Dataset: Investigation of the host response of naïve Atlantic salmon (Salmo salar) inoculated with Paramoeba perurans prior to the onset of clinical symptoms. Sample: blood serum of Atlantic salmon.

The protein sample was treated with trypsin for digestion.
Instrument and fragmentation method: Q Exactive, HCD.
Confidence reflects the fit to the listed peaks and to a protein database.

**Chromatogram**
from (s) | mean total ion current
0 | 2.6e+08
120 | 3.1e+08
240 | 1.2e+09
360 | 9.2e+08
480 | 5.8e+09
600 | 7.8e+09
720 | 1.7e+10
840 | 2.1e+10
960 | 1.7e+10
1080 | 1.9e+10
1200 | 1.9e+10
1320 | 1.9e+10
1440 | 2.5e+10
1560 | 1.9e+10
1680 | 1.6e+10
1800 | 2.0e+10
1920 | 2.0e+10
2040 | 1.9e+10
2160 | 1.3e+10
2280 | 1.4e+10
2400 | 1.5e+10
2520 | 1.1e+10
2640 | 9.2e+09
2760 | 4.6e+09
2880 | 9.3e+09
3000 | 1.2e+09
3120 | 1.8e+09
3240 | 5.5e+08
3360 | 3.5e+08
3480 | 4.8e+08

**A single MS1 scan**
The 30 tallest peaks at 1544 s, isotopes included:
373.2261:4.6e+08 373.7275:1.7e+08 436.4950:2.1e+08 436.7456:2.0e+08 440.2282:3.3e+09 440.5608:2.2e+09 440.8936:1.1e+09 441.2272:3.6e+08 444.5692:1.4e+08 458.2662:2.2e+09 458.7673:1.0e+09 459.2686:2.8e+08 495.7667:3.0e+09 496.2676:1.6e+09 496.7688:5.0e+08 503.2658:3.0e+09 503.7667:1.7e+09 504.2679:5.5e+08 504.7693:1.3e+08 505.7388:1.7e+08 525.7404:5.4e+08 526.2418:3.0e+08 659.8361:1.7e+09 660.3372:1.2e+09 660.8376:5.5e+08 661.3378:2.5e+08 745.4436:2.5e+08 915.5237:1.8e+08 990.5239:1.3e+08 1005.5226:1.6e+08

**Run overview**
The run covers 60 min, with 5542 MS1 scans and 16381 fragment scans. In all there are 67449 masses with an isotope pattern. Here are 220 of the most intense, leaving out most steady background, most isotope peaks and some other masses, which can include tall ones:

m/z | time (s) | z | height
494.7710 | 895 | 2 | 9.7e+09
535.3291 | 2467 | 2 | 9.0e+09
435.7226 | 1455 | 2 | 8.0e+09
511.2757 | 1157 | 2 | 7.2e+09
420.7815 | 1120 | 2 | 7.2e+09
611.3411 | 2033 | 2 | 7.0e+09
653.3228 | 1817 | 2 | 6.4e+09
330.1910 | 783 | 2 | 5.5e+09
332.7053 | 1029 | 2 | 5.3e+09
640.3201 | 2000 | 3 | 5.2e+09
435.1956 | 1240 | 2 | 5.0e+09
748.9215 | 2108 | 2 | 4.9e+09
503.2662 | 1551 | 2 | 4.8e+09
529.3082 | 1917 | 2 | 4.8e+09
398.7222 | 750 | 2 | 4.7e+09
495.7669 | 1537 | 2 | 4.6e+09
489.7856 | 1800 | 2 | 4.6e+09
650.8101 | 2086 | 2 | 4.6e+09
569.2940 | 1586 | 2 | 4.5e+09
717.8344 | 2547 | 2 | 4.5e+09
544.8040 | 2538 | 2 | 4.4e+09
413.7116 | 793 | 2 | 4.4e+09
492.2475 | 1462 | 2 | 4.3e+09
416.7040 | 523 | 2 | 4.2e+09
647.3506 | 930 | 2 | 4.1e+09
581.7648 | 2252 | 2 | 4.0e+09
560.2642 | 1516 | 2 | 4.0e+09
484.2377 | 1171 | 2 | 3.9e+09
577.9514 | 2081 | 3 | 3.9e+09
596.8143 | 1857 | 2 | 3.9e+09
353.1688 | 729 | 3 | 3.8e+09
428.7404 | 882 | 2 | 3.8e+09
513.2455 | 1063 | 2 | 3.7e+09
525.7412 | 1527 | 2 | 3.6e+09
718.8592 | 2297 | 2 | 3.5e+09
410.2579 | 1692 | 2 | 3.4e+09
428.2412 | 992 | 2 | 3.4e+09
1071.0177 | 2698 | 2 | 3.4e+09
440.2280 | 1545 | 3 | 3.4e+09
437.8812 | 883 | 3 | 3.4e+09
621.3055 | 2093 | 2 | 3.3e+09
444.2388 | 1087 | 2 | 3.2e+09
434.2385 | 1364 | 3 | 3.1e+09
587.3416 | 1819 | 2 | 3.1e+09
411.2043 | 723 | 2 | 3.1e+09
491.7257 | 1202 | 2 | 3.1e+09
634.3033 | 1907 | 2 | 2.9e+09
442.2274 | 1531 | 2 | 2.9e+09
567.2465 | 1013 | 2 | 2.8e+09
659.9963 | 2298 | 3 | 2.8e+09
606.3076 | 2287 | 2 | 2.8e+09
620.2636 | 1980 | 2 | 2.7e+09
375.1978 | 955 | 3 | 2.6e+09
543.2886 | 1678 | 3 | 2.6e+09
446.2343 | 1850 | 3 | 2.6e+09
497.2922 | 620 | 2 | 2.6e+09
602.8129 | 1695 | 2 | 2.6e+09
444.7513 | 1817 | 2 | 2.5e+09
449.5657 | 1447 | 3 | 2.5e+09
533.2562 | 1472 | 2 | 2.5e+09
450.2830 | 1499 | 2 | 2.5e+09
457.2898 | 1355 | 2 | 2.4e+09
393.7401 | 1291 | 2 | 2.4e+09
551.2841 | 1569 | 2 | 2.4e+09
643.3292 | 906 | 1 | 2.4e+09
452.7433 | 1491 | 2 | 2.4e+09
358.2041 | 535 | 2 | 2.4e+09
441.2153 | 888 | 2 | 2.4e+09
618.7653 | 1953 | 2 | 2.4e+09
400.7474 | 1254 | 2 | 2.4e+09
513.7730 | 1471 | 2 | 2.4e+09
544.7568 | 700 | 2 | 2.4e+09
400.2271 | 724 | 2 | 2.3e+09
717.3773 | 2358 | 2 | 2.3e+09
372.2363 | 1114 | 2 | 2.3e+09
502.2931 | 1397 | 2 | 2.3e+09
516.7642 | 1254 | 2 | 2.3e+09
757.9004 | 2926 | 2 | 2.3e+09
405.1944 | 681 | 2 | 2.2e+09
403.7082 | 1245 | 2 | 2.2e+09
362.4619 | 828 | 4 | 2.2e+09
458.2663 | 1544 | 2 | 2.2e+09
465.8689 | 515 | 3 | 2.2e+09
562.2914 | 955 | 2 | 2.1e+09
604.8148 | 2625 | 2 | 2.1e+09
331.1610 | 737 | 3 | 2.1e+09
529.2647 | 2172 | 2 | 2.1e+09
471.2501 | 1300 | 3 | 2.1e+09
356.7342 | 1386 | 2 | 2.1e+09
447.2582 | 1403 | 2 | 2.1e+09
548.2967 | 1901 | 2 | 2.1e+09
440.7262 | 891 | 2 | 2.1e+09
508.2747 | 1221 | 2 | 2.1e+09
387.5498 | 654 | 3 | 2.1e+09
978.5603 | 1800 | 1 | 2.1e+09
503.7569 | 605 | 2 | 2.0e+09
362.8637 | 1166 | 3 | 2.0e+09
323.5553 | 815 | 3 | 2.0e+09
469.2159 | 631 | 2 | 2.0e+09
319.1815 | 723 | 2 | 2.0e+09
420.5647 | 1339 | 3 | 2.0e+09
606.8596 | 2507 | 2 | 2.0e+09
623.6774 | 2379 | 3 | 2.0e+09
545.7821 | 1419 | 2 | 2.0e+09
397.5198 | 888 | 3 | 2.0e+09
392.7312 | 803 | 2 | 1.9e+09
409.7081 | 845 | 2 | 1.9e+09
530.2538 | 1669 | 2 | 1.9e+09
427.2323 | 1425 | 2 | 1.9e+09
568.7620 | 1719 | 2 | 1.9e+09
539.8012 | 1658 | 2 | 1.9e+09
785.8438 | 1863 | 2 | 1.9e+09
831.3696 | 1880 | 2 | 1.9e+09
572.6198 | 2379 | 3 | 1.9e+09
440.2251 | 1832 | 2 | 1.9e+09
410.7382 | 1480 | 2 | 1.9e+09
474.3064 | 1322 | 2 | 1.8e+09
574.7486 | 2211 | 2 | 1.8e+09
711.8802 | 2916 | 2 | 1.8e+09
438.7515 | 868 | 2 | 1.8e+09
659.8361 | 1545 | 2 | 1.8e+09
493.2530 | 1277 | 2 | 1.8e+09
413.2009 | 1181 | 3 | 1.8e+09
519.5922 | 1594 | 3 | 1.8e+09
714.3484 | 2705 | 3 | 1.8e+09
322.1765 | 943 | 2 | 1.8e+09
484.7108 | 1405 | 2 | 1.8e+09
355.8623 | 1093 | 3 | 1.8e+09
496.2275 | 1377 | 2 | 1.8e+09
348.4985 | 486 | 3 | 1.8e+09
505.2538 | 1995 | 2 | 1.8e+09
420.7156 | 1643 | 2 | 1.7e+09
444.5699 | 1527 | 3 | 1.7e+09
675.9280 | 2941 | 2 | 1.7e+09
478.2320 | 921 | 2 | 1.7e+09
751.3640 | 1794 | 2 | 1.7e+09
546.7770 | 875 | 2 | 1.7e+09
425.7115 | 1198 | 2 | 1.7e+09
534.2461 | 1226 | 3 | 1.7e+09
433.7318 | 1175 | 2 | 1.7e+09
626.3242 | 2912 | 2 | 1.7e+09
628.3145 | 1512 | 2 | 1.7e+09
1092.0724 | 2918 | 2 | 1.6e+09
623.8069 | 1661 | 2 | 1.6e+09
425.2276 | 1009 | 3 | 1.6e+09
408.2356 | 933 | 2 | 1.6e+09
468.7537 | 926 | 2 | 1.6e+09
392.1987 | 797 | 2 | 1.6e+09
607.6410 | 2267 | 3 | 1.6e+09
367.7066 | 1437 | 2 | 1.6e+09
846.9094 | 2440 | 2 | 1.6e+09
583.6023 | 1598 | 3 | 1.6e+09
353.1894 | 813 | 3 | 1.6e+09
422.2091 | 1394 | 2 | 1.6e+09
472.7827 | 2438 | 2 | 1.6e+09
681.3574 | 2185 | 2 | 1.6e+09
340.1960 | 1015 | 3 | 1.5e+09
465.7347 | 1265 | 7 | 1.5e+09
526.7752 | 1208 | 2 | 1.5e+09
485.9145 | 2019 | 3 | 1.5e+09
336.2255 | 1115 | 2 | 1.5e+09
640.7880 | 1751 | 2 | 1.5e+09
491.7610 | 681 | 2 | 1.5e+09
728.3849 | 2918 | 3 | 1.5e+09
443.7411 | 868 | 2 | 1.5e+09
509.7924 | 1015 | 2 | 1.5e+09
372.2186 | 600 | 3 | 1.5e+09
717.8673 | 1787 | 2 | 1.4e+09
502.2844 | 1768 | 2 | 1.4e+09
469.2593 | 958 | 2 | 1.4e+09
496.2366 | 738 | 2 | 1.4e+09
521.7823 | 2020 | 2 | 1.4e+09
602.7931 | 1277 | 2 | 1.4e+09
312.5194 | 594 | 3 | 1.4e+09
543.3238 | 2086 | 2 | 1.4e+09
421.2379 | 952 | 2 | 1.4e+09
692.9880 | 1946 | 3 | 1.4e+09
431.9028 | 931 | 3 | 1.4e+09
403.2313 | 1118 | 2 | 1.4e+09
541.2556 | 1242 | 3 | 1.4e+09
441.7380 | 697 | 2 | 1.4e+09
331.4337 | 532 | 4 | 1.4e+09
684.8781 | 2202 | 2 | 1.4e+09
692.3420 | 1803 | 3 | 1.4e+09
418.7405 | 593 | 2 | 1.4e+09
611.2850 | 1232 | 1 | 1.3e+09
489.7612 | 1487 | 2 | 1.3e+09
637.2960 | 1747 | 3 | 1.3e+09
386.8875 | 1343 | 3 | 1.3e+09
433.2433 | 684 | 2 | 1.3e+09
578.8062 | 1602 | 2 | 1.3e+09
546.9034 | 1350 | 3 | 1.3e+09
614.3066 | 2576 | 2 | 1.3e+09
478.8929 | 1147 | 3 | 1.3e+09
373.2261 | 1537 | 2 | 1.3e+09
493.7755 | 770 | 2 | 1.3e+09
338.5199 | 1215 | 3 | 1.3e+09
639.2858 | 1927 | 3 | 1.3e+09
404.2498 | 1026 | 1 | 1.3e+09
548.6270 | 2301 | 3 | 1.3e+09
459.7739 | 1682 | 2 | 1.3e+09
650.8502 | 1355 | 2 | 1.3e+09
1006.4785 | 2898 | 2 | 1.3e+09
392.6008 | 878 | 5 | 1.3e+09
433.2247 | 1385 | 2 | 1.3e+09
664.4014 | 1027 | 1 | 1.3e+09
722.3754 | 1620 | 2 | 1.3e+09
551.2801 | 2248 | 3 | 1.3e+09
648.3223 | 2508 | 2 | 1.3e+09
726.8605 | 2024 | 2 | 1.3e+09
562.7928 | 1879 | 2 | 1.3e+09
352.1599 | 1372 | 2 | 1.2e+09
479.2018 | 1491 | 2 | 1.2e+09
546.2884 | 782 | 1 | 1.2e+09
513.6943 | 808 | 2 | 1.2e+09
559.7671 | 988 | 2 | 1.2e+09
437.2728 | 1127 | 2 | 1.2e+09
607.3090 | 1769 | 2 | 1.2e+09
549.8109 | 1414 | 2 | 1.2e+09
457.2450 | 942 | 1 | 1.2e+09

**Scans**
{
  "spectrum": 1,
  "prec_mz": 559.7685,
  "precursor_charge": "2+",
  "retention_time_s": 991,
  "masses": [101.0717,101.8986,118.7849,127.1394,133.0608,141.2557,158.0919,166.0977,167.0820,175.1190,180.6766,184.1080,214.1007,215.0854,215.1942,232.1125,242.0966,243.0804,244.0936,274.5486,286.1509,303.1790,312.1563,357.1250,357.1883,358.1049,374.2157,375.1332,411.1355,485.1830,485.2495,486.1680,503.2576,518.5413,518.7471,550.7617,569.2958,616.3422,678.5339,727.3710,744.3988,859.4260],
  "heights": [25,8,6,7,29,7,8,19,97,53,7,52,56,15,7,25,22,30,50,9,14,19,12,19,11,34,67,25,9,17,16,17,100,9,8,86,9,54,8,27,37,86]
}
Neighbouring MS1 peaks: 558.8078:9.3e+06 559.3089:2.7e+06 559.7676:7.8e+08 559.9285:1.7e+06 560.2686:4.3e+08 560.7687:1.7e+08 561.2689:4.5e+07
Likeliest peptide: QMDQLEAQR (99%)
From: Fibrinogen alpha chain (LOC106578169, A0A1S3N9Y0)
Fragment matches: a1 (101.0717); y1-NH3 (158.0919); y1 (175.1190); a2 (232.1125); b2-H2O (242.0966); b2-NH3 (243.0804); int. DQ (244.0936); y2-NH3 (286.1509); y2 (303.1790); b3-H2O (357.1250); y3-NH3 (357.1883); b3-NH3 (358.1049); y3 (374.2157); b3 (375.1332); b4-H2O (485.1830); y4-H2O (485.2495); b4-NH3 (486.1680); y4 (503.2576); prec-H2O^2 (550.7617); y5 (616.3422); y6-NH3 (727.3710); y6 (744.3988); y7 (859.4260)

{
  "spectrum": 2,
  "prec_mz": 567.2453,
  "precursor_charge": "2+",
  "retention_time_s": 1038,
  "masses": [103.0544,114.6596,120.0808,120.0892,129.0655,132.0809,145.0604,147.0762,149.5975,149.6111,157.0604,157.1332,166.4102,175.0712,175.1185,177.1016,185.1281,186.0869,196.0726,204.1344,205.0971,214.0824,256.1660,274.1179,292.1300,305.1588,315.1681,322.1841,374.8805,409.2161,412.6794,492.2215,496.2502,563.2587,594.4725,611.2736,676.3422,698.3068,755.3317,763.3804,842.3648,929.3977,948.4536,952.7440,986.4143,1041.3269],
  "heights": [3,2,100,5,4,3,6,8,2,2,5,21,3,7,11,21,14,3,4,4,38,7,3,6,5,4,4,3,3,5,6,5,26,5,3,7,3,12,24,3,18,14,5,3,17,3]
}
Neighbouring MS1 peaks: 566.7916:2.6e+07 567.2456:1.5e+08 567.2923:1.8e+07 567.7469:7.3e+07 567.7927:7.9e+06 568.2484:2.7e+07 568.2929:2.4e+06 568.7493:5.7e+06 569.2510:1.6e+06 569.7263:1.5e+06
Likeliest peptide: FGSSGSDSSFR (99%)
From: Serotransferrin-1 (tf1, P80426) (or a close relative)
Fragment matches: immonium F (120.0808); int. GS (145.0604); int. SS-CO (147.0762); int. SS-H2O (157.0604); int. SS (175.0712); y1 (175.1185); a2 (177.1016); b2 (205.0971); b3-H2O (274.1179); b3 (292.1300); y2-NH3 (305.1588); y2 (322.1841); y3 (409.2161); y8-H2O^2 (412.6794); y4 (496.2502); y5 (611.2736); y6 (698.3068); y7 (755.3317); y8 (842.3648); y9 (929.3977); y10 (986.4143)

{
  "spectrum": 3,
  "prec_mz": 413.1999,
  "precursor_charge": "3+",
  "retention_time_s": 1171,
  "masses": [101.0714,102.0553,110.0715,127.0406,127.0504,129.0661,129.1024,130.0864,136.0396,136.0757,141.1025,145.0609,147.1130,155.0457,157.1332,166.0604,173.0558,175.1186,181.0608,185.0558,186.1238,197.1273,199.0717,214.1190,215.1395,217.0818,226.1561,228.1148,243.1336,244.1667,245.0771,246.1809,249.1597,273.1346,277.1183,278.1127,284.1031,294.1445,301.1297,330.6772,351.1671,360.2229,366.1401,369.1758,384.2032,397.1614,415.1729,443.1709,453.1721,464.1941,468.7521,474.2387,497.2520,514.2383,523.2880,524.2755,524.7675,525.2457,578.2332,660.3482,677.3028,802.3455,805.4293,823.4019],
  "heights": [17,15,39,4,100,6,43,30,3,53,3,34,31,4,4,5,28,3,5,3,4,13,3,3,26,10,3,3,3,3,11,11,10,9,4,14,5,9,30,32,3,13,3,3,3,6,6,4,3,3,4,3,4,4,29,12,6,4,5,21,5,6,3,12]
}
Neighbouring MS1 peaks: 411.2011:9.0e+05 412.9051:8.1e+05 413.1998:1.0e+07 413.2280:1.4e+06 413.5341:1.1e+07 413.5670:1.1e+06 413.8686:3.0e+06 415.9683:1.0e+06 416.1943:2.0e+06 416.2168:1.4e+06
Likeliest peptide: GDEIYHYNVK (99%)
From: Hemopexin (hpxa, A0A1S3PQV6)
Fragment matches: immonium E (102.0553); immonium H (110.0715); y1-H2O (129.1024); y1-NH3 (130.0864); immonium Y (136.0757); a2 (145.0609); y1 (147.1130); b2-H2O (155.0457); b2 (173.0558); int. NV-CO (186.1238); int. NV (214.1190); int. EI-CO (215.1395); int. DE-CO (217.0818); int. EI (243.1336); int. DE (245.0771); y2 (246.1809); int. YH-CO (273.1346); int. YN (278.1127); int. YH (301.1297); y5^2 (330.6772); y3 (360.2229); int. HYN (415.1729); int. YHY (464.1941); y7^2 (468.7521); int. HYNV (514.2383); y4 (523.2880); int. YHYN (578.2332); y5 (660.3482); y6 (823.4019)

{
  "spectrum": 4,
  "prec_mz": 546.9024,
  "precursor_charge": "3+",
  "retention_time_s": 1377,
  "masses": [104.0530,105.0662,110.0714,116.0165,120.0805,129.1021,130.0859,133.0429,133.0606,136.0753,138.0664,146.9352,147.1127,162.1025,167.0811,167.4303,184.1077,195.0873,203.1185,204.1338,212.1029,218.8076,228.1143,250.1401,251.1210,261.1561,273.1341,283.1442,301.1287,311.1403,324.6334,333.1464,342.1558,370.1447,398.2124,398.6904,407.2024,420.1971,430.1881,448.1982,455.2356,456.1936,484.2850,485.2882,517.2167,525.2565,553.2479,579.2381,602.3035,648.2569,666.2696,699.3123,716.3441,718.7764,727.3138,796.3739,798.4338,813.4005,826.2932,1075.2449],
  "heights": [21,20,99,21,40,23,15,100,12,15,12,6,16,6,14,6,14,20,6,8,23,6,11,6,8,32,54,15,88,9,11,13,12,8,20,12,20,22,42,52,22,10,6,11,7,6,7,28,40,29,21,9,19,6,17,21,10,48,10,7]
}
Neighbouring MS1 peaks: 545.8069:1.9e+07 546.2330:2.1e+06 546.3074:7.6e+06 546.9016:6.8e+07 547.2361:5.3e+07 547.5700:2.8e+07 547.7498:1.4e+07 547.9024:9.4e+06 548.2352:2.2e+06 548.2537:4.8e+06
Likeliest peptide: HYFMSC(cam)PNFGHGGK (99%)
From: Hemopexin (hpxb, A0A1S3MVQ2)
Fragment matches: immonium M (104.0530); immonium H (110.0714); immonium F (120.0805); y1-H2O (129.1021); y1-NH3 (130.0859); immonium C(cam) (133.0429); immonium Y (136.0753); y1 (147.1127); int. PN-CO (184.1077); int. GH (195.0873); y2 (204.1338); int. PN (212.1029); y3 (261.1561); a2 (273.1341); int. YF-CO (283.1442); b2 (301.1287); int. YF (311.1403); b5-H2O^2 (324.6334); int. FGH (342.1558); y4 (398.2124); y8-NH3^2 (398.6904); y8^2 (407.2024); b3-H2O (430.1881); b3 (448.1982); y5 (455.2356); int. PNFGH (553.2479); b4 (579.2381); y6 (602.3035); b5-H2O (648.2569); b5 (666.2696); y7-NH3 (699.3123); y7 (716.3441); y8-NH3 (796.3739); y8 (813.4005); b6 (826.2932)

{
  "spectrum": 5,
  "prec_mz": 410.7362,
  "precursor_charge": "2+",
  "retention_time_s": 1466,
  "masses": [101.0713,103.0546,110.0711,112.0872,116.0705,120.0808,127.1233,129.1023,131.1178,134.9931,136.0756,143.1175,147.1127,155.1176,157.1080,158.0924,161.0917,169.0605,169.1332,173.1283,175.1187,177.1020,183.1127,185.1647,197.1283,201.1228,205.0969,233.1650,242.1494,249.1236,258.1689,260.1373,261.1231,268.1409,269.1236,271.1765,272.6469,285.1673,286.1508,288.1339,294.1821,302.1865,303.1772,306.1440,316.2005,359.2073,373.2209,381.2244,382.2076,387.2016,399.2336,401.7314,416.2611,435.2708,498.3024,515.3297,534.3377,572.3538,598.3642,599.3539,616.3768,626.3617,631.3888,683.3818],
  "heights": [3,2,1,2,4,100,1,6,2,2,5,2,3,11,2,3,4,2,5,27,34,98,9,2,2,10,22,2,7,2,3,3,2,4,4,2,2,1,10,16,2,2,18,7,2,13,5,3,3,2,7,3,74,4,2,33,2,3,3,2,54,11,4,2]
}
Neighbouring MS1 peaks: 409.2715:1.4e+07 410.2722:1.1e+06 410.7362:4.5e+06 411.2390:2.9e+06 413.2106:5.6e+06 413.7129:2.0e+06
Likeliest peptide: GFTVLQR (95%)
From: Fibrinogen gamma chain (fgg, A0A1S3RF10)
Fragment matches: immonium Q (101.0713); immonium R-NH3 (112.0872); immonium F (120.0808); y1-H2O (157.1080); y1-NH3 (158.0924); int. TV-CO (173.1283); y1 (175.1187); a2 (177.1020); int. TV-H2O (183.1127); int. TV (201.1228); b2 (205.0969); int. LQ (242.1494); int. FT (249.1236); y4^2 (258.1689); y2-H2O (285.1673); y2-NH3 (286.1508); b3-H2O (288.1339); y2 (303.1772); b3 (306.1440); y6-H2O^2 (373.2209); b4-H2O (387.2016); y3-NH3 (399.2336); prec-H2O^2 (401.7314); y3 (416.2611); y4-NH3 (498.3024); y4 (515.3297); y5-H2O (598.3642); y5-NH3 (599.3539); y5 (616.3768)

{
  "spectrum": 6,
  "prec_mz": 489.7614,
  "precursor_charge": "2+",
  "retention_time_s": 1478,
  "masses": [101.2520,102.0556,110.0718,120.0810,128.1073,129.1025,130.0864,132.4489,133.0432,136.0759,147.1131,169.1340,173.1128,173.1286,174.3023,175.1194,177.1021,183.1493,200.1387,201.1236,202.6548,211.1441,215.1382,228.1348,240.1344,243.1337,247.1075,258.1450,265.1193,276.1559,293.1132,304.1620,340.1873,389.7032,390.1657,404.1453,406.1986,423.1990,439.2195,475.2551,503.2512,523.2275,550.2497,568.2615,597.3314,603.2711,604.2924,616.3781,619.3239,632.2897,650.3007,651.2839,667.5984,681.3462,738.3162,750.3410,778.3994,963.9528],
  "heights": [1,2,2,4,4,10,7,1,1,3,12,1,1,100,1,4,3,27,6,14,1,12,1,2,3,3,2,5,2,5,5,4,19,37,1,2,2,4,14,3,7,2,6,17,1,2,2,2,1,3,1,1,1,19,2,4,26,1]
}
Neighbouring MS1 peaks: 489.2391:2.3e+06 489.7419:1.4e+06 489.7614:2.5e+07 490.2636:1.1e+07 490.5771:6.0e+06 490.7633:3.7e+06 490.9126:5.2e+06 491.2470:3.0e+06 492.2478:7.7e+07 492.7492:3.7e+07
Likeliest peptide: SLPLEYEK (99%)
From: Complement component C9 (c9, A0A1S3LT49)
Fragment matches: immonium E (102.0556); y1-H2O (129.1025); y1-NH3 (130.0864); immonium Y (136.0759); y1 (147.1131); a2 (173.1286); int. LP-CO (183.1493); b2 (201.1236); int. LP (211.1441); int. LE-CO (215.1382); int. LE (243.1337); y2-H2O (258.1450); int. EY-CO (265.1193); y2 (276.1559); int. EY (293.1132); int. PLE (340.1873); y6^2 (389.7032); int. LEY (406.1986); y3 (439.2195); int. PLEY (503.2512); y4-H2O (550.2497); y4 (568.2615); int. PLEYE (632.2897); y5 (681.3462); y6 (778.3994)

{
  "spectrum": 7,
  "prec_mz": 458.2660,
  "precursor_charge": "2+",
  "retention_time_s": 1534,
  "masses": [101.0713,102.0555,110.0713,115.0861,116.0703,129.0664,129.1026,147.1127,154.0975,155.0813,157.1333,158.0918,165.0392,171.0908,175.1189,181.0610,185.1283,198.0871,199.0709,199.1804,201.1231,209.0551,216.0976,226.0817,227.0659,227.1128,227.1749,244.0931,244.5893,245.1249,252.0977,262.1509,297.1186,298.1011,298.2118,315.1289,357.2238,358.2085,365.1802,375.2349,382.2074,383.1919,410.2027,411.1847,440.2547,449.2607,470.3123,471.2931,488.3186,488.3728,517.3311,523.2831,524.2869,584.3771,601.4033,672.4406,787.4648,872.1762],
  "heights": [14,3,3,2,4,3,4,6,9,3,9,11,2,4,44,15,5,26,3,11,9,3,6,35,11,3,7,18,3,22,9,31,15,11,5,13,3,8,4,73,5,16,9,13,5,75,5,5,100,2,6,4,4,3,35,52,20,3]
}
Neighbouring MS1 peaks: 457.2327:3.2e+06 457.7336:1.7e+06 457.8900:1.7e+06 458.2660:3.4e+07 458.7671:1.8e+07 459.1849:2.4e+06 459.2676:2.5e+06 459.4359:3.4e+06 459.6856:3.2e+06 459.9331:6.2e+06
Likeliest peptide: QDALLLSR (99%)
From: Complement C3 (LOC106595495, A0A1S3QRL5)
Fragment matches: a1 (101.0713); int. AL-CO (157.1333); y1-NH3 (158.0918); y1 (175.1189); int. AL (185.1283); int. LL-CO (199.1804); int. LS (201.1231); a2 (216.0976); b2-H2O (226.0817); b2-NH3 (227.0659); int. LL (227.1749); b2 (244.0931); y2-NH3 (245.1249); y2 (262.1509); b3-H2O (297.1186); b3-NH3 (298.1011); int. ALL (298.2118); b3 (315.1289); y3-H2O (357.2238); y3-NH3 (358.2085); y3 (375.2349); b4-H2O (410.2027); b4-NH3 (411.1847); prec-H2O^2 (449.2607); y4-H2O (470.3123); y4-NH3 (471.2931); y4 (488.3186); b5-H2O (523.2831); y5-NH3 (584.3771); y5 (601.4033); y6 (672.4406); y7 (787.4648)

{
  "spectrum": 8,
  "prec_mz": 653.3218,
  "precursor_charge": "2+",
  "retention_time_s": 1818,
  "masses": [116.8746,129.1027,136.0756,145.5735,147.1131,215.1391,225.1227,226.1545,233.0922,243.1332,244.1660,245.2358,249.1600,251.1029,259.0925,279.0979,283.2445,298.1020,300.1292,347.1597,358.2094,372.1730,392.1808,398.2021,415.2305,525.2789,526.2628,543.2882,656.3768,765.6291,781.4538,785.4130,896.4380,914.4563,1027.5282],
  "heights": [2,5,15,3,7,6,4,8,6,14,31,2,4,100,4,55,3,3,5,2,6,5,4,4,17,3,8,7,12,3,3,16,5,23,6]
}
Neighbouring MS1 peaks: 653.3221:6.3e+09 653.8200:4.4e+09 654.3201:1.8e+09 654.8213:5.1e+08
Likeliest peptide: DYIEELQGNPK (99%)
From: Apolipoprotein A-II (LOC106605687, A0A1S3RYP1)
Fragment matches: y1-H2O (129.1027); immonium Y (136.0756); y1 (147.1131); int. IE-CO (215.1391); int. IE-H2O (225.1227); y2-H2O (226.1545); int. IE (243.1332); y2 (244.1660); a2 (251.1029); int. EE (259.0925); b2 (279.0979); int. QGN (300.1292); y3 (358.2094); b3 (392.1808); y4-NH3 (398.2021); y4 (415.2305); y5-NH3 (526.2628); y5 (543.2882); y6 (656.3768); y7 (785.4130); y8-H2O (896.4380); y8 (914.4563)

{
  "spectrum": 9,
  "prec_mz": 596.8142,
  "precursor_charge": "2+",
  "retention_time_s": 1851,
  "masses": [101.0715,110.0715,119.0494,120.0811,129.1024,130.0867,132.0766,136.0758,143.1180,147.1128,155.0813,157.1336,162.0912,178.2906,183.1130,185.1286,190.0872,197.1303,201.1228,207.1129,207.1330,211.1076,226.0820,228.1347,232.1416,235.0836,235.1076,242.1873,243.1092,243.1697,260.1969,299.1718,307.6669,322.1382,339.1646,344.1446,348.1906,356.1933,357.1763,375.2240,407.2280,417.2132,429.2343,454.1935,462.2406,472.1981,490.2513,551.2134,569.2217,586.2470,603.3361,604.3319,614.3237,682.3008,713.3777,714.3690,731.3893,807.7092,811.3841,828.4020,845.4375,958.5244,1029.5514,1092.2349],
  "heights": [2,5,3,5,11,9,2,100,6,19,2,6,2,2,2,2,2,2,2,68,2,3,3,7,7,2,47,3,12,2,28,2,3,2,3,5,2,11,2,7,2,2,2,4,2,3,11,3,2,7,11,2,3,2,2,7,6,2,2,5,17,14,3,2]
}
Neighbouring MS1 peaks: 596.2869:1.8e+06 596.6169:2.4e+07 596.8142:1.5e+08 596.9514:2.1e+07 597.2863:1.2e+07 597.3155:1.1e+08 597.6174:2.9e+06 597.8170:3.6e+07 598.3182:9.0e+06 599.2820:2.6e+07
Likeliest peptide: YALNQIDDIK (99%)
From: Alpha-2-HS-glycoprotein 2 (ahsg2, A0A1S3R078)
Fragment matches: immonium Q (101.0715); y1-H2O (129.1024); y1-NH3 (130.0867); immonium Y (136.0758); y1 (147.1128); int. AL-CO (157.1336); int. AL (185.1286); a2 (207.1129); int. LN (228.1347); b2 (235.1076); y2-H2O (242.1873); int. NQ (243.1092); y2-NH3 (243.1697); y2 (260.1969); int. ALN (299.1718); int. IDD (344.1446); b3 (348.1906); int. LNQ (356.1933); int. QID (357.1763); y3 (375.2240); y4 (490.2513); y5 (603.3361); y6-H2O (713.3777); y6-NH3 (714.3690); y6 (731.3893); y7-NH3 (828.4020); y7 (845.4375); y8 (958.5244); y9 (1029.5514)

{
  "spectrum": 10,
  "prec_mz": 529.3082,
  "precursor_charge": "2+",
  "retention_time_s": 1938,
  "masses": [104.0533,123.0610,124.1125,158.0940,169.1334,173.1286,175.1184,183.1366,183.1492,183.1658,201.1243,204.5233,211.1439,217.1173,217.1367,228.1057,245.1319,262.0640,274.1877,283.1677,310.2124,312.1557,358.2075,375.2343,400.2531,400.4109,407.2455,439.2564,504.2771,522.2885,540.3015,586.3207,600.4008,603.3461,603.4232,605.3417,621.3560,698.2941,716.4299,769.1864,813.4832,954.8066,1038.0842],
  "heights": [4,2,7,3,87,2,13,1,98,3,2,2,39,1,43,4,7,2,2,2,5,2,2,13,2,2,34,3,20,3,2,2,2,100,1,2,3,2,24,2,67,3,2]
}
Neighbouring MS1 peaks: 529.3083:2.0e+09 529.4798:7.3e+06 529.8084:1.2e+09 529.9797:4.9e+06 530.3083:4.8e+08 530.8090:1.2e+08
Likeliest peptide: LMPIVETVR (99%)
From: Apolipoprotein A-I (APOA1, B5XBH3)
Fragment matches: immonium M (104.0533); y1-NH3 (158.0940); int. TV-CO (173.1286); y1 (175.1184); int. PI-CO (183.1492); int. TV (201.1243); int. PI (211.1439); a2 (217.1367); b2 (245.1319); y2 (274.1877); int. PIV (310.2124); y3-NH3 (358.2075); y3 (375.2343); y7^2 (407.2455); int. PIVE (439.2564); y4 (504.2771); int. PIVET (540.3015); y5-NH3 (586.3207); y5 (603.3461); y6 (716.4299); y7 (813.4832)

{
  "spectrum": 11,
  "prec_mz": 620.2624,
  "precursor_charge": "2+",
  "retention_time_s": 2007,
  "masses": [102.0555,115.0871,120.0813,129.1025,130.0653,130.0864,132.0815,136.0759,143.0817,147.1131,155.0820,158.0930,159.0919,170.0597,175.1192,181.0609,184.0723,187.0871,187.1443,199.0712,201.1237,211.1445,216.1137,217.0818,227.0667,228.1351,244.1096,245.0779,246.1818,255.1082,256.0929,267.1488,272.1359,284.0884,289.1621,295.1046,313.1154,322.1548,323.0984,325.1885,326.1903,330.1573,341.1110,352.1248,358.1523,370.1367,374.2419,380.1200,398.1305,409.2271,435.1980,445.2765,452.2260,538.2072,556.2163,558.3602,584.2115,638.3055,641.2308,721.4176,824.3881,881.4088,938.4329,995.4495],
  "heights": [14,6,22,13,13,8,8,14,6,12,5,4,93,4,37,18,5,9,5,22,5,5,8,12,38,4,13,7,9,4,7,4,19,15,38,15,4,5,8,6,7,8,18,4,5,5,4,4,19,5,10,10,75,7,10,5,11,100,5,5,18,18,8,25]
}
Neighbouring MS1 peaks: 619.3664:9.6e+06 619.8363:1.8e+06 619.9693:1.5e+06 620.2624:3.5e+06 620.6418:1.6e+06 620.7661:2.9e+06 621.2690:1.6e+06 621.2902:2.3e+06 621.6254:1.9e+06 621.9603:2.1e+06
Likeliest peptide: EDGGGWWYNR (99%)
From: Fibrinogen beta chain (LOC106578170, A0A1S3NAJ7)
Fragment matches: a1 (102.0555); immonium Y (136.0759); y1-NH3 (158.0930); immonium W (159.0919); y1 (175.1192); int. GW-CO (216.1137); a2 (217.0818); b2-H2O (227.0667); int. GW (244.1096); b2 (245.0779); y2-NH3 (272.1359); b3-H2O (284.0884); y2 (289.1621); b4-H2O (341.1110); int. GGGW (358.1523); b5-H2O (398.1305); y3-NH3 (435.1980); y3 (452.2260); b6-H2O (584.2115); y4 (638.3055); y5 (824.3881); y6 (881.4088); y7 (938.4329); y8 (995.4495)

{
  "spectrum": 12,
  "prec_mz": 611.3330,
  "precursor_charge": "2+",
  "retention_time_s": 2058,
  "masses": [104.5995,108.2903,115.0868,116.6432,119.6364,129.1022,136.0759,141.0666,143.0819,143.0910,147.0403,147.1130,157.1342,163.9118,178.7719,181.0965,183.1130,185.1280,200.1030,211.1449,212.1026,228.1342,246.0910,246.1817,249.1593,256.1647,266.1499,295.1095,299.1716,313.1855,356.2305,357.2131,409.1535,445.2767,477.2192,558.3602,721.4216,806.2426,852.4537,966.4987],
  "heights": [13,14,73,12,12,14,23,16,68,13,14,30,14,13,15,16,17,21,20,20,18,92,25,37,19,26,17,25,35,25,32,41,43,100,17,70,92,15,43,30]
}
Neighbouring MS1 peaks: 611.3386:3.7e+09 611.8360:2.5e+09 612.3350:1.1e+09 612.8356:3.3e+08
Likeliest peptide: AALNMYIAQVK (90%)
From: Apolipoprotein A-I isoform X1 (LOC100136573, A0A1S3NQ06)
Fragment matches: a2 (115.0868); y1-H2O (129.1022); immonium Y (136.0759); b2 (143.0819); y1 (147.1130); int. AL-CO (157.1342); int. AL (185.1280); int. AQ (200.1030); int. LN (228.1342); int. NM (246.0910); y2 (246.1817); b3 (256.1647); int. MY (295.1095); int. ALN (299.1716); int. IAQ (313.1855); y3-H2O (356.2305); y3-NH3 (357.2131); int. NMY (409.1535); y4 (445.2767); y5 (558.3602); y6 (721.4216); y7 (852.4537); y8 (966.4987)

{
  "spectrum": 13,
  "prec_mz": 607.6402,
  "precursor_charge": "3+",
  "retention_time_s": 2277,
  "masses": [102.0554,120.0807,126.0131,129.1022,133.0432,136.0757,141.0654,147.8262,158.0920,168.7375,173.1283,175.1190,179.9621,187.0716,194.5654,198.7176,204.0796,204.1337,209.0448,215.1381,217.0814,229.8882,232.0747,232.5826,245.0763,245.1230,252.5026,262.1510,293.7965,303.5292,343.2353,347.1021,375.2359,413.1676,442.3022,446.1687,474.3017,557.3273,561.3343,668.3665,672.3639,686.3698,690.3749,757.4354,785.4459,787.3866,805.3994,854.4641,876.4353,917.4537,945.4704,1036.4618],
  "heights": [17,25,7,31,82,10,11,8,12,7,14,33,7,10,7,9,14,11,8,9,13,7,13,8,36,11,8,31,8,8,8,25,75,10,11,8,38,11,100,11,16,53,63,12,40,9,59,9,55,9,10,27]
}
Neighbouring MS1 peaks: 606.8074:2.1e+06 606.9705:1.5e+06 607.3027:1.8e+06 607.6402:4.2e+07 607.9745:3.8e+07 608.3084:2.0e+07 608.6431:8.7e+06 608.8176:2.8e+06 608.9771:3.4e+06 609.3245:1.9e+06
Likeliest peptide: KTLVDEVC(cam)ADESVLSR (99%)
From: Albumin 2 (alb2, Q03156) (or a close relative)
Fragment matches: immonium E (102.0554); immonium C(cam) (133.0432); y1-NH3 (158.0920); y1 (175.1190); int. AD (187.0716); int. C(cam)A-CO (204.0796); int. TL (215.1381); int. ES (217.0814); int. C(cam)A (232.0747); int. DE (245.0763); y2-NH3 (245.1230); y2 (262.1510); b3 (343.2353); int. C(cam)AD (347.1021); y3 (375.2359); b4 (442.3022); int. VC(cam)AD (446.1687); y4 (474.3017); b5 (557.3273); y5 (561.3343); b6-H2O (668.3665); y6-H2O (672.3639); b6 (686.3698); y6 (690.3749); b7 (785.4459); y7-H2O (787.3866); y7 (805.3994); y8 (876.4353); b8 (945.4704); y9 (1036.4618)

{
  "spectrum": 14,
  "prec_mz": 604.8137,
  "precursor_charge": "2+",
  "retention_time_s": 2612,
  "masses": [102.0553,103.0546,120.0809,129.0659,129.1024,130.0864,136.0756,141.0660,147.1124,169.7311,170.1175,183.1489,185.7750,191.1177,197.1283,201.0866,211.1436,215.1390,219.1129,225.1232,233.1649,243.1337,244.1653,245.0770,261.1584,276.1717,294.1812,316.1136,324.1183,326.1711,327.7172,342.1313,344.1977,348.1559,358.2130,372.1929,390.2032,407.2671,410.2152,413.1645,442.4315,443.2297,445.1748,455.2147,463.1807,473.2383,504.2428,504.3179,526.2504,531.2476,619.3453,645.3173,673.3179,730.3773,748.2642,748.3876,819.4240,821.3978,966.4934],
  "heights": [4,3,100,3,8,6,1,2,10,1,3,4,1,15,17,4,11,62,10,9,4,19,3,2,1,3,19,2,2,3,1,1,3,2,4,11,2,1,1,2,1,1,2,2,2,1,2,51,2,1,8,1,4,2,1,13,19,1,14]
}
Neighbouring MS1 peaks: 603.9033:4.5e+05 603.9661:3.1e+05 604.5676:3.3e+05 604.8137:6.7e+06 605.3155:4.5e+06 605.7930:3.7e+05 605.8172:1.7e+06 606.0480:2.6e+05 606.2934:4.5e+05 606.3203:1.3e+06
Likeliest peptide: ELFAEDPLFK (99%)
From: Fetuin B (fetub, A0A1S3KK24)
Fragment matches: a1 (102.0553); immonium F (120.0809); y1-H2O (129.1024); y1-NH3 (130.0864); y1 (147.1124); int. PL-CO (183.1489); int. FA-CO (191.1177); int. AE (201.0866); int. PL (211.1436); a2 (215.1390); int. FA (219.1129); b2-H2O (225.1232); int. LF-CO (233.1649); b2 (243.1337); int. ED (245.0770); int. LF (261.1584); y2-H2O (276.1717); y2 (294.1812); int. AED (316.1136); int. EDP-H2O (324.1183); int. DPL (326.1711); int. EDP (342.1313); int. FAE (348.1559); int. PLF (358.2130); b3-H2O (372.1929); b3 (390.2032); y3 (407.2671); y7^2 (410.2152); int. AEDP (413.1645); b4-H2O (443.2297); int. EDPL (455.2147); int. FAED (463.1807); int. DPLF (473.2383); y4 (504.3179); y5 (619.3453); y6-H2O (730.3773); y6 (748.3876); y7 (819.4240); y8 (966.4934)

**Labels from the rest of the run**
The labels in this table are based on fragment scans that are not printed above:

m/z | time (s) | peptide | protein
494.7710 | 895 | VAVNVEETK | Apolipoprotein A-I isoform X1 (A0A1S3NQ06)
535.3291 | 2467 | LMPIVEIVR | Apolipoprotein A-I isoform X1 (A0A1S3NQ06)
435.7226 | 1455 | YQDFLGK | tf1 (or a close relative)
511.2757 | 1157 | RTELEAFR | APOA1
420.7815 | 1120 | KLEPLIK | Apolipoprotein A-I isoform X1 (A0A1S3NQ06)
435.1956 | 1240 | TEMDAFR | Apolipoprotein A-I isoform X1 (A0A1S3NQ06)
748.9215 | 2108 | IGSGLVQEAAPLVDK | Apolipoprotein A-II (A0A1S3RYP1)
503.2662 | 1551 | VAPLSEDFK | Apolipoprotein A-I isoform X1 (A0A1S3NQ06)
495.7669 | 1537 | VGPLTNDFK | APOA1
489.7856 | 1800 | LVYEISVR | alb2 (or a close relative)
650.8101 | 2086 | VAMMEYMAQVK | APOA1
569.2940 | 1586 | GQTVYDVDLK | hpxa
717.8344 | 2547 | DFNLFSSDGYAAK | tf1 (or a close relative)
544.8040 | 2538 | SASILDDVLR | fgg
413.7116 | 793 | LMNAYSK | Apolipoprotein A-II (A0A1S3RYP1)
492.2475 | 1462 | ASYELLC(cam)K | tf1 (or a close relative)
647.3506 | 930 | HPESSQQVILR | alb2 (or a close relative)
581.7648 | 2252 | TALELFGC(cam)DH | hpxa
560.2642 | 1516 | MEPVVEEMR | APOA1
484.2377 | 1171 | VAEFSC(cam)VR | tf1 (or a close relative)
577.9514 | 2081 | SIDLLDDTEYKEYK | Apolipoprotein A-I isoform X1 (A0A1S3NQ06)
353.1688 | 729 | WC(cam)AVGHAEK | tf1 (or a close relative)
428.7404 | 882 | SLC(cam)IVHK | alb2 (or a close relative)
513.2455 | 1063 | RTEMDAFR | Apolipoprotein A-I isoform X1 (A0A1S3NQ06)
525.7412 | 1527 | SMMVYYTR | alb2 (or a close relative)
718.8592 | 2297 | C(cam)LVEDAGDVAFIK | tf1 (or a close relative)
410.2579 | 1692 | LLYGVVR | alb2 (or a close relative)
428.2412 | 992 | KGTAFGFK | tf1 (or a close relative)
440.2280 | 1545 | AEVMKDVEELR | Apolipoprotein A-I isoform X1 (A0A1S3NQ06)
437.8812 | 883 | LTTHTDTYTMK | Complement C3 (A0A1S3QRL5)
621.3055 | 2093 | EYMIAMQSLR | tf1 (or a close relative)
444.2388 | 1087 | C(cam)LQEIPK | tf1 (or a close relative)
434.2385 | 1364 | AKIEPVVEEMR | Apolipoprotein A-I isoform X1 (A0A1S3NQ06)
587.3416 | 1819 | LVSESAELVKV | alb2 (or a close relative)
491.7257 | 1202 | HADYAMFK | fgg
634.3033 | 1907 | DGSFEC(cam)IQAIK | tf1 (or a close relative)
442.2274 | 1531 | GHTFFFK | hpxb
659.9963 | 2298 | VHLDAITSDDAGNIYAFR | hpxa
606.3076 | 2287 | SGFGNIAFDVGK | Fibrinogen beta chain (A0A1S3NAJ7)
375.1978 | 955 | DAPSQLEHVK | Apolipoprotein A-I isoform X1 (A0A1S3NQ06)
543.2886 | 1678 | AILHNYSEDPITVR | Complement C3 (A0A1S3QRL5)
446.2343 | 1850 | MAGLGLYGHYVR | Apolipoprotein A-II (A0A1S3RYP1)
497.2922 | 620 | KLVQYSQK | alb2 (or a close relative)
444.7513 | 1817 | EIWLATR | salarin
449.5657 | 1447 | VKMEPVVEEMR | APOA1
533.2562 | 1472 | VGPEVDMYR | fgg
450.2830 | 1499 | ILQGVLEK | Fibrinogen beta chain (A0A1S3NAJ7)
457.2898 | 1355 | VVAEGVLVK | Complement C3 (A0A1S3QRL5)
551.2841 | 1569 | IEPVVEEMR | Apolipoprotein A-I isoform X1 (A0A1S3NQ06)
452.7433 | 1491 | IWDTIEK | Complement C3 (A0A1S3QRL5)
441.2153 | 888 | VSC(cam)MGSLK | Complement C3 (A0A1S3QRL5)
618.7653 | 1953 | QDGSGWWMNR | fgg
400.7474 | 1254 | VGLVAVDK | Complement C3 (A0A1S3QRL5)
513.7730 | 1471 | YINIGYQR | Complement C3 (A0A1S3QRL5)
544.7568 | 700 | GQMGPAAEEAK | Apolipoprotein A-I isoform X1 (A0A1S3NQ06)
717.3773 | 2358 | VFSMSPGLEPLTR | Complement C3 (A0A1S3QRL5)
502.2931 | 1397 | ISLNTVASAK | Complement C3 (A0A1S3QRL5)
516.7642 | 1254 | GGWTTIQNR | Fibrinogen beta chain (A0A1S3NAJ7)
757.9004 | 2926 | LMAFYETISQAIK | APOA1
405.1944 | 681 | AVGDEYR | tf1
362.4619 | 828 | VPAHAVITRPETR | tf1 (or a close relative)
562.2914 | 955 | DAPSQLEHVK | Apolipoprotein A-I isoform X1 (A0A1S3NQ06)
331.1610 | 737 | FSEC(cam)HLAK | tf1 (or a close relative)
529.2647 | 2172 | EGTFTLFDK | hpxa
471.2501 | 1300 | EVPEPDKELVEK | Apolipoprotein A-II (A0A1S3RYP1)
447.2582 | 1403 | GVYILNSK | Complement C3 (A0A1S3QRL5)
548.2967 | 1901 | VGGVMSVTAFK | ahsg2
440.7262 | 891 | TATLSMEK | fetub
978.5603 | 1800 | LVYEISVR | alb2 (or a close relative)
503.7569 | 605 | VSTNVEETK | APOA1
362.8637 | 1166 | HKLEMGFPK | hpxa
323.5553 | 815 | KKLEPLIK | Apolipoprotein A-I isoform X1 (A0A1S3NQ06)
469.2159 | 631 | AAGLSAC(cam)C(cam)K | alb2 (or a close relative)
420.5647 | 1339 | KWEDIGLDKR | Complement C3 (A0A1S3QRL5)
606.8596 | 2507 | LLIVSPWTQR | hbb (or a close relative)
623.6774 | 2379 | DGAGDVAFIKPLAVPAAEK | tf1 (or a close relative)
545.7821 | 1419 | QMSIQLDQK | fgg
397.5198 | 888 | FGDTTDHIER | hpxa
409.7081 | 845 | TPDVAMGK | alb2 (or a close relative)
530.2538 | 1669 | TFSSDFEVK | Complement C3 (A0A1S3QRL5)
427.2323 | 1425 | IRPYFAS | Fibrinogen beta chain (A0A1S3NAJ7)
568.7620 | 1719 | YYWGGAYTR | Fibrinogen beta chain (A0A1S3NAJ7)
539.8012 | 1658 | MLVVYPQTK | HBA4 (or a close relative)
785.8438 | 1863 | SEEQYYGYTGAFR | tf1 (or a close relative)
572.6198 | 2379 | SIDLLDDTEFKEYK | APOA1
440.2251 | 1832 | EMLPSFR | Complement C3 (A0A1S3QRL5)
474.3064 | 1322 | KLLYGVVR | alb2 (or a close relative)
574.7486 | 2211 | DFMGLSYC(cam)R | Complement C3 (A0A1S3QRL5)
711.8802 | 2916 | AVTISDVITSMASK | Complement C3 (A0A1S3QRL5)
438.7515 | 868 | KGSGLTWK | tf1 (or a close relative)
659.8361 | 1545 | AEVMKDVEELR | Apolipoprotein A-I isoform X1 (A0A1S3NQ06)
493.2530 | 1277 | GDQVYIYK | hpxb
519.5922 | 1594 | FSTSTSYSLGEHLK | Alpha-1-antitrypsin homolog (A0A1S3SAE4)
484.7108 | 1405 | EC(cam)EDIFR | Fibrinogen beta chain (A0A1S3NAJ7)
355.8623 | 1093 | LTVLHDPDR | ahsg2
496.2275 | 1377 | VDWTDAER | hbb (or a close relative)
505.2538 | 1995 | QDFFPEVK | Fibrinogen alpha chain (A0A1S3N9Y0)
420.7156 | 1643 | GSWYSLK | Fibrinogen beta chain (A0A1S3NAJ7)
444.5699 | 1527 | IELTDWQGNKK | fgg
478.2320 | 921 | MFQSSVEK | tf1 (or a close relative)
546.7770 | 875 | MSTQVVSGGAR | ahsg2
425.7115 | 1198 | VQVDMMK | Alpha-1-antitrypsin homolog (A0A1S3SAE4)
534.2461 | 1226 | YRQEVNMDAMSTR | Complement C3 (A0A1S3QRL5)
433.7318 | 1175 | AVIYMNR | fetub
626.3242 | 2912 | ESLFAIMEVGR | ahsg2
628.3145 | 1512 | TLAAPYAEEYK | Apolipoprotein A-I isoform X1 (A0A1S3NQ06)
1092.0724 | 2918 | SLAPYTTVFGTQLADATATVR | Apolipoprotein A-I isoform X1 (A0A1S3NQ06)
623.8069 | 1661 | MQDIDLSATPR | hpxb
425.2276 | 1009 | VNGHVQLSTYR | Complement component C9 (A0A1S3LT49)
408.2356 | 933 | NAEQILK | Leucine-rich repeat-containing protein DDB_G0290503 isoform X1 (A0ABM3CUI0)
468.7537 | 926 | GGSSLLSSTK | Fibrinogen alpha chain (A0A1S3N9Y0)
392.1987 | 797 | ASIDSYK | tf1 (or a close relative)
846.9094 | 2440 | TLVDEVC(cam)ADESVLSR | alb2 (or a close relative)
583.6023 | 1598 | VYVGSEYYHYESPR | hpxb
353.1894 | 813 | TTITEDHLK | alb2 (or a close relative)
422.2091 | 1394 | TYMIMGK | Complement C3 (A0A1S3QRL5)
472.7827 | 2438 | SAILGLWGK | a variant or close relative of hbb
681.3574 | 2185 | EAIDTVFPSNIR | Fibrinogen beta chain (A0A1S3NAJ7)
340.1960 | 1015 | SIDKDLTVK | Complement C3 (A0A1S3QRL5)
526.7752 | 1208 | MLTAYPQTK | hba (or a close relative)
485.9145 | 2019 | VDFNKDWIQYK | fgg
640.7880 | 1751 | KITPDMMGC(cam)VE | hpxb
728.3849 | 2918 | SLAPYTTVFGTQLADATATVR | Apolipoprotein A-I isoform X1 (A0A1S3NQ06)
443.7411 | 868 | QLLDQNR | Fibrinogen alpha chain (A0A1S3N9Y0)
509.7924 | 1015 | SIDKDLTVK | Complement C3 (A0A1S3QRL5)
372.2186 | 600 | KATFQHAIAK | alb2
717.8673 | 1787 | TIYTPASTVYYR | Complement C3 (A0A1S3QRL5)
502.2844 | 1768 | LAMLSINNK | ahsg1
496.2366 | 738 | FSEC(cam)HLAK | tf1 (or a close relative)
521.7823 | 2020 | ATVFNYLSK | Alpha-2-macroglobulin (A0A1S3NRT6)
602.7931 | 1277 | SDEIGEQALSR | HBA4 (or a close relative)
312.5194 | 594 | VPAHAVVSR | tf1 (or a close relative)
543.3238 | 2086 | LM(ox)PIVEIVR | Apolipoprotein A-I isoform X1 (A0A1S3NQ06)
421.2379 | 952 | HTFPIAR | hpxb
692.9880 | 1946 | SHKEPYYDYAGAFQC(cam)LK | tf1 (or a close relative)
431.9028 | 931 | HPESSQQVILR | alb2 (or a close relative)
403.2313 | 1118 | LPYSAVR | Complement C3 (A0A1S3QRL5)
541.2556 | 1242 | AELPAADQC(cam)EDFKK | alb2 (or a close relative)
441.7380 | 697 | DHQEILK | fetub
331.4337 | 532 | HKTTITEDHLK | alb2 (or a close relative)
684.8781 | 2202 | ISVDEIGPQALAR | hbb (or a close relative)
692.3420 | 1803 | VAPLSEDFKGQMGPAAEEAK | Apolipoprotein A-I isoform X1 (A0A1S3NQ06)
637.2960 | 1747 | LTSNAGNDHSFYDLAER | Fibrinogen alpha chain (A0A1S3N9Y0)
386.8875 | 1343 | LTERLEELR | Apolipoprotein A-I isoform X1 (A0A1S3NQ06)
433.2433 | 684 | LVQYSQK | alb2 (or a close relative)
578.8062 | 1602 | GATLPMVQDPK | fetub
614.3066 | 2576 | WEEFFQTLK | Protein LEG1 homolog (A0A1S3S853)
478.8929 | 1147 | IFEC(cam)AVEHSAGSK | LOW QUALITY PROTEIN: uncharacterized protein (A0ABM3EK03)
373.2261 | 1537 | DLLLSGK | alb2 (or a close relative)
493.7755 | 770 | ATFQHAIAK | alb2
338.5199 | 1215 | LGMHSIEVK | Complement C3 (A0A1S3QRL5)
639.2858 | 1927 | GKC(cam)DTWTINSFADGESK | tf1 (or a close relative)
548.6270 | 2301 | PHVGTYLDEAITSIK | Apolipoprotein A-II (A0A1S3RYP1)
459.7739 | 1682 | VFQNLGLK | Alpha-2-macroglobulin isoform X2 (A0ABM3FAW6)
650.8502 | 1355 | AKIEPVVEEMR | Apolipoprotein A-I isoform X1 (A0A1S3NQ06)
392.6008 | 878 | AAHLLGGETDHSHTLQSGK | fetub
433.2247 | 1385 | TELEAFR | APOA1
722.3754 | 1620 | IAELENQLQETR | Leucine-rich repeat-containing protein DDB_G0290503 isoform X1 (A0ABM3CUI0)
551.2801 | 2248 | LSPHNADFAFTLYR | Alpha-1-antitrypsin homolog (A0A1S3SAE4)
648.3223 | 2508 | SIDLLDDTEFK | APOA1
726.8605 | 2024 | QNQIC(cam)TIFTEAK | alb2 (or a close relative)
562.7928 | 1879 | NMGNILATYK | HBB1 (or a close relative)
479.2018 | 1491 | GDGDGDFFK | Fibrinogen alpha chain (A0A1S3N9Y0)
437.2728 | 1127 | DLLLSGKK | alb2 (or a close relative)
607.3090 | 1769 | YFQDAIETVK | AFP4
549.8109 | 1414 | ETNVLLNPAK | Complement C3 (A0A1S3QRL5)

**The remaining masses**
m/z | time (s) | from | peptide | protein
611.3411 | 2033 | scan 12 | AALNMYIAQVK | Apolipoprotein A-I isoform X1 (A0A1S3NQ06)
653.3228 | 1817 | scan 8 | DYIEELQGNPK | Apolipoprotein A-II (A0A1S3RYP1)
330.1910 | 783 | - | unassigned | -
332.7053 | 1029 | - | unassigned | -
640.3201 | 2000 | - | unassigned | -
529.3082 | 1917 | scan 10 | LMPIVETVR | APOA1
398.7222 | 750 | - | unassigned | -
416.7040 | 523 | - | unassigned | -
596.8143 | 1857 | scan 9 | YALNQIDDIK | ahsg2
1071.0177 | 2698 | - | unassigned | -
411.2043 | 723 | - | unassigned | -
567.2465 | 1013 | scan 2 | FGSSGSDSSFR | tf1 (or a close relative)
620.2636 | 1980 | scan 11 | EDGGGWWYNR | Fibrinogen beta chain (A0A1S3NAJ7)
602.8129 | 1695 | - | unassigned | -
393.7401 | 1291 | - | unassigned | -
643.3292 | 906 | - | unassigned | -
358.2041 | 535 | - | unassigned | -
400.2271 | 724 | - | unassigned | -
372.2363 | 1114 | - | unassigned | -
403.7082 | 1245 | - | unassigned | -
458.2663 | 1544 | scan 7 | QDALLLSR | Complement C3 (A0A1S3QRL5)
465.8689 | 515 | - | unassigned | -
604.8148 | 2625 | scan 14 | ELFAEDPLFK | fetub
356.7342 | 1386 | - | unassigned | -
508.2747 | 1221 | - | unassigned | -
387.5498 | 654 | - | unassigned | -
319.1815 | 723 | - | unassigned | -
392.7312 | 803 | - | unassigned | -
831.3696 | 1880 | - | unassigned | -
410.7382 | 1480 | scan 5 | GFTVLQR | fgg
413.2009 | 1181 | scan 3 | GDEIYHYNVK | hpxa
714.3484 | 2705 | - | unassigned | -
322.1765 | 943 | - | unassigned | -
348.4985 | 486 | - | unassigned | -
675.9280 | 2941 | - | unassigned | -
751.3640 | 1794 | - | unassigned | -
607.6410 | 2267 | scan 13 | KTLVDEVC(cam)ADESVLSR | alb2 (or a close relative)
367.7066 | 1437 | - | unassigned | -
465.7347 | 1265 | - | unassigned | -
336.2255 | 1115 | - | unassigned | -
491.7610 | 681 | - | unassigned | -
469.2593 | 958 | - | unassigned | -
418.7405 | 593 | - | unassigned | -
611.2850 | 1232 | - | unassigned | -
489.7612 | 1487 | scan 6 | SLPLEYEK | Complement component C9 (A0A1S3LT49)
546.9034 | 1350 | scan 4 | HYFMSC(cam)PNFGHGGK | hpxb
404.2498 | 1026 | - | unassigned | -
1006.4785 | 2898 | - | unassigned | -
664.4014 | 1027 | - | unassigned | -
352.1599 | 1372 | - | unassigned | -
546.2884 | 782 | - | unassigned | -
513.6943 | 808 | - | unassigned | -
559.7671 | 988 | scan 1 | QMDQLEAQR | Fibrinogen alpha chain (A0A1S3N9Y0)
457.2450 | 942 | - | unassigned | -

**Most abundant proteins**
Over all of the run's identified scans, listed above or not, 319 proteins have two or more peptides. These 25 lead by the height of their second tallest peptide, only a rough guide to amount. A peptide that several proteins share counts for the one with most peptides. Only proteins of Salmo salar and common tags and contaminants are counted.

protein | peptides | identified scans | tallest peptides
Apolipoprotein A-I isoform X1 (LOC100136573, A0A1S3NQ06) | 76 | 348 | 9.7e+09 9.0e+09 7.2e+09
Apolipoprotein A-II (LOC106605687, A0A1S3RYP1) | 33 | 108 | 6.4e+09 4.9e+09 4.4e+09
Apolipoprotein A-I (APOA1, B5XBH3) | 37 | 134 | 7.2e+09 4.8e+09 4.6e+09
Serotransferrin-1 (tf1, P80426) | 124 | 349 | 8.0e+09 4.5e+09 4.3e+09
Albumin 2 (alb2, Q03156) | 88 | 298 | 4.6e+09 4.1e+09 3.8e+09
Hemopexin (hpxa, A0A1S3PQV6) | 48 | 191 | 4.5e+09 4.0e+09 2.8e+09
Fibrinogen gamma chain (fgg, A0A1S3RF10) | 60 | 164 | 4.4e+09 3.1e+09 2.5e+09
Fibrinogen beta chain (LOC106578170, A0A1S3NAJ7) | 67 | 152 | 2.8e+09 2.7e+09 2.5e+09
Complement C3 (LOC106595495, A0A1S3QRL5) | 170 | 401 | 3.4e+09 2.6e+09 2.4e+09
Fetuin B (fetub, A0A1S3KK24) | 30 | 79 | 2.1e+09 2.1e+09 1.7e+09
Alpha-2-HS-glycoprotein 2 (ahsg2, A0A1S3R078) | 14 | 46 | 3.9e+09 2.1e+09 1.8e+09
Hemopexin (hpxb, A0A1S3MVQ2) | 36 | 111 | 2.9e+09 1.8e+09 1.6e+09
Hemoglobin subunit beta (hbb, Q91473) | 25 | 64 | 2.0e+09 1.8e+09 1.6e+09
Alpha-1-antitrypsin homolog (LOC106608112, A0A1S3SAE4) | 30 | 89 | 1.8e+09 1.7e+09 1.3e+09
Fibrinogen alpha chain (LOC106578169, A0A1S3N9Y0) | 48 | 169 | 1.8e+09 1.6e+09 1.5e+09
Hemoglobin subunit alpha-4 (HBA4, B5XD73) | 11 | 23 | 1.9e+09 1.4e+09 7.8e+08
Leucine-rich repeat-containing protein DDB_G0290503 isoform X1 (LOC106569441, A0ABM3CUI0) | 100 | 188 | 1.6e+09 1.3e+09 9.5e+08
Complement component C9 (c9, A0A1S3LT49) | 32 | 91 | 1.6e+09 1.3e+09 1.1e+09
Hemoglobin subunit alpha (hba, P11251) | 12 | 23 | 1.5e+09 1.2e+09 5.9e+08
Alpha-2-macroglobulin (LOC106580921, A0A1S3NRT6) | 68 | 110 | 1.4e+09 1.1e+09 1.0e+09
Cystein proteinase inhibitor protein salarin (salarin, Q70SU8) | 36 | 75 | 2.5e+09 1.1e+09 9.6e+08
Hemoglobin subunit beta-1 (HBB1, C0H824) | 17 | 31 | 1.3e+09 1.1e+09 1.0e+09
C type lectin receptor B isoform X1 (LOC100136447, A0ABM3ERE1) | 11 | 29 | 1.1e+09 1.0e+09 9.5e+08
Protein LEG1 homolog (LOC106607754, A0A1S3S853) | 14 | 27 | 1.3e+09 1.0e+09 8.2e+08
Alpha-2-HS-glycoprotein 1 (ahsg1, A0A1S3KKE9) | 17 | 46 | 1.4e+09 9.3e+08 4.6e+08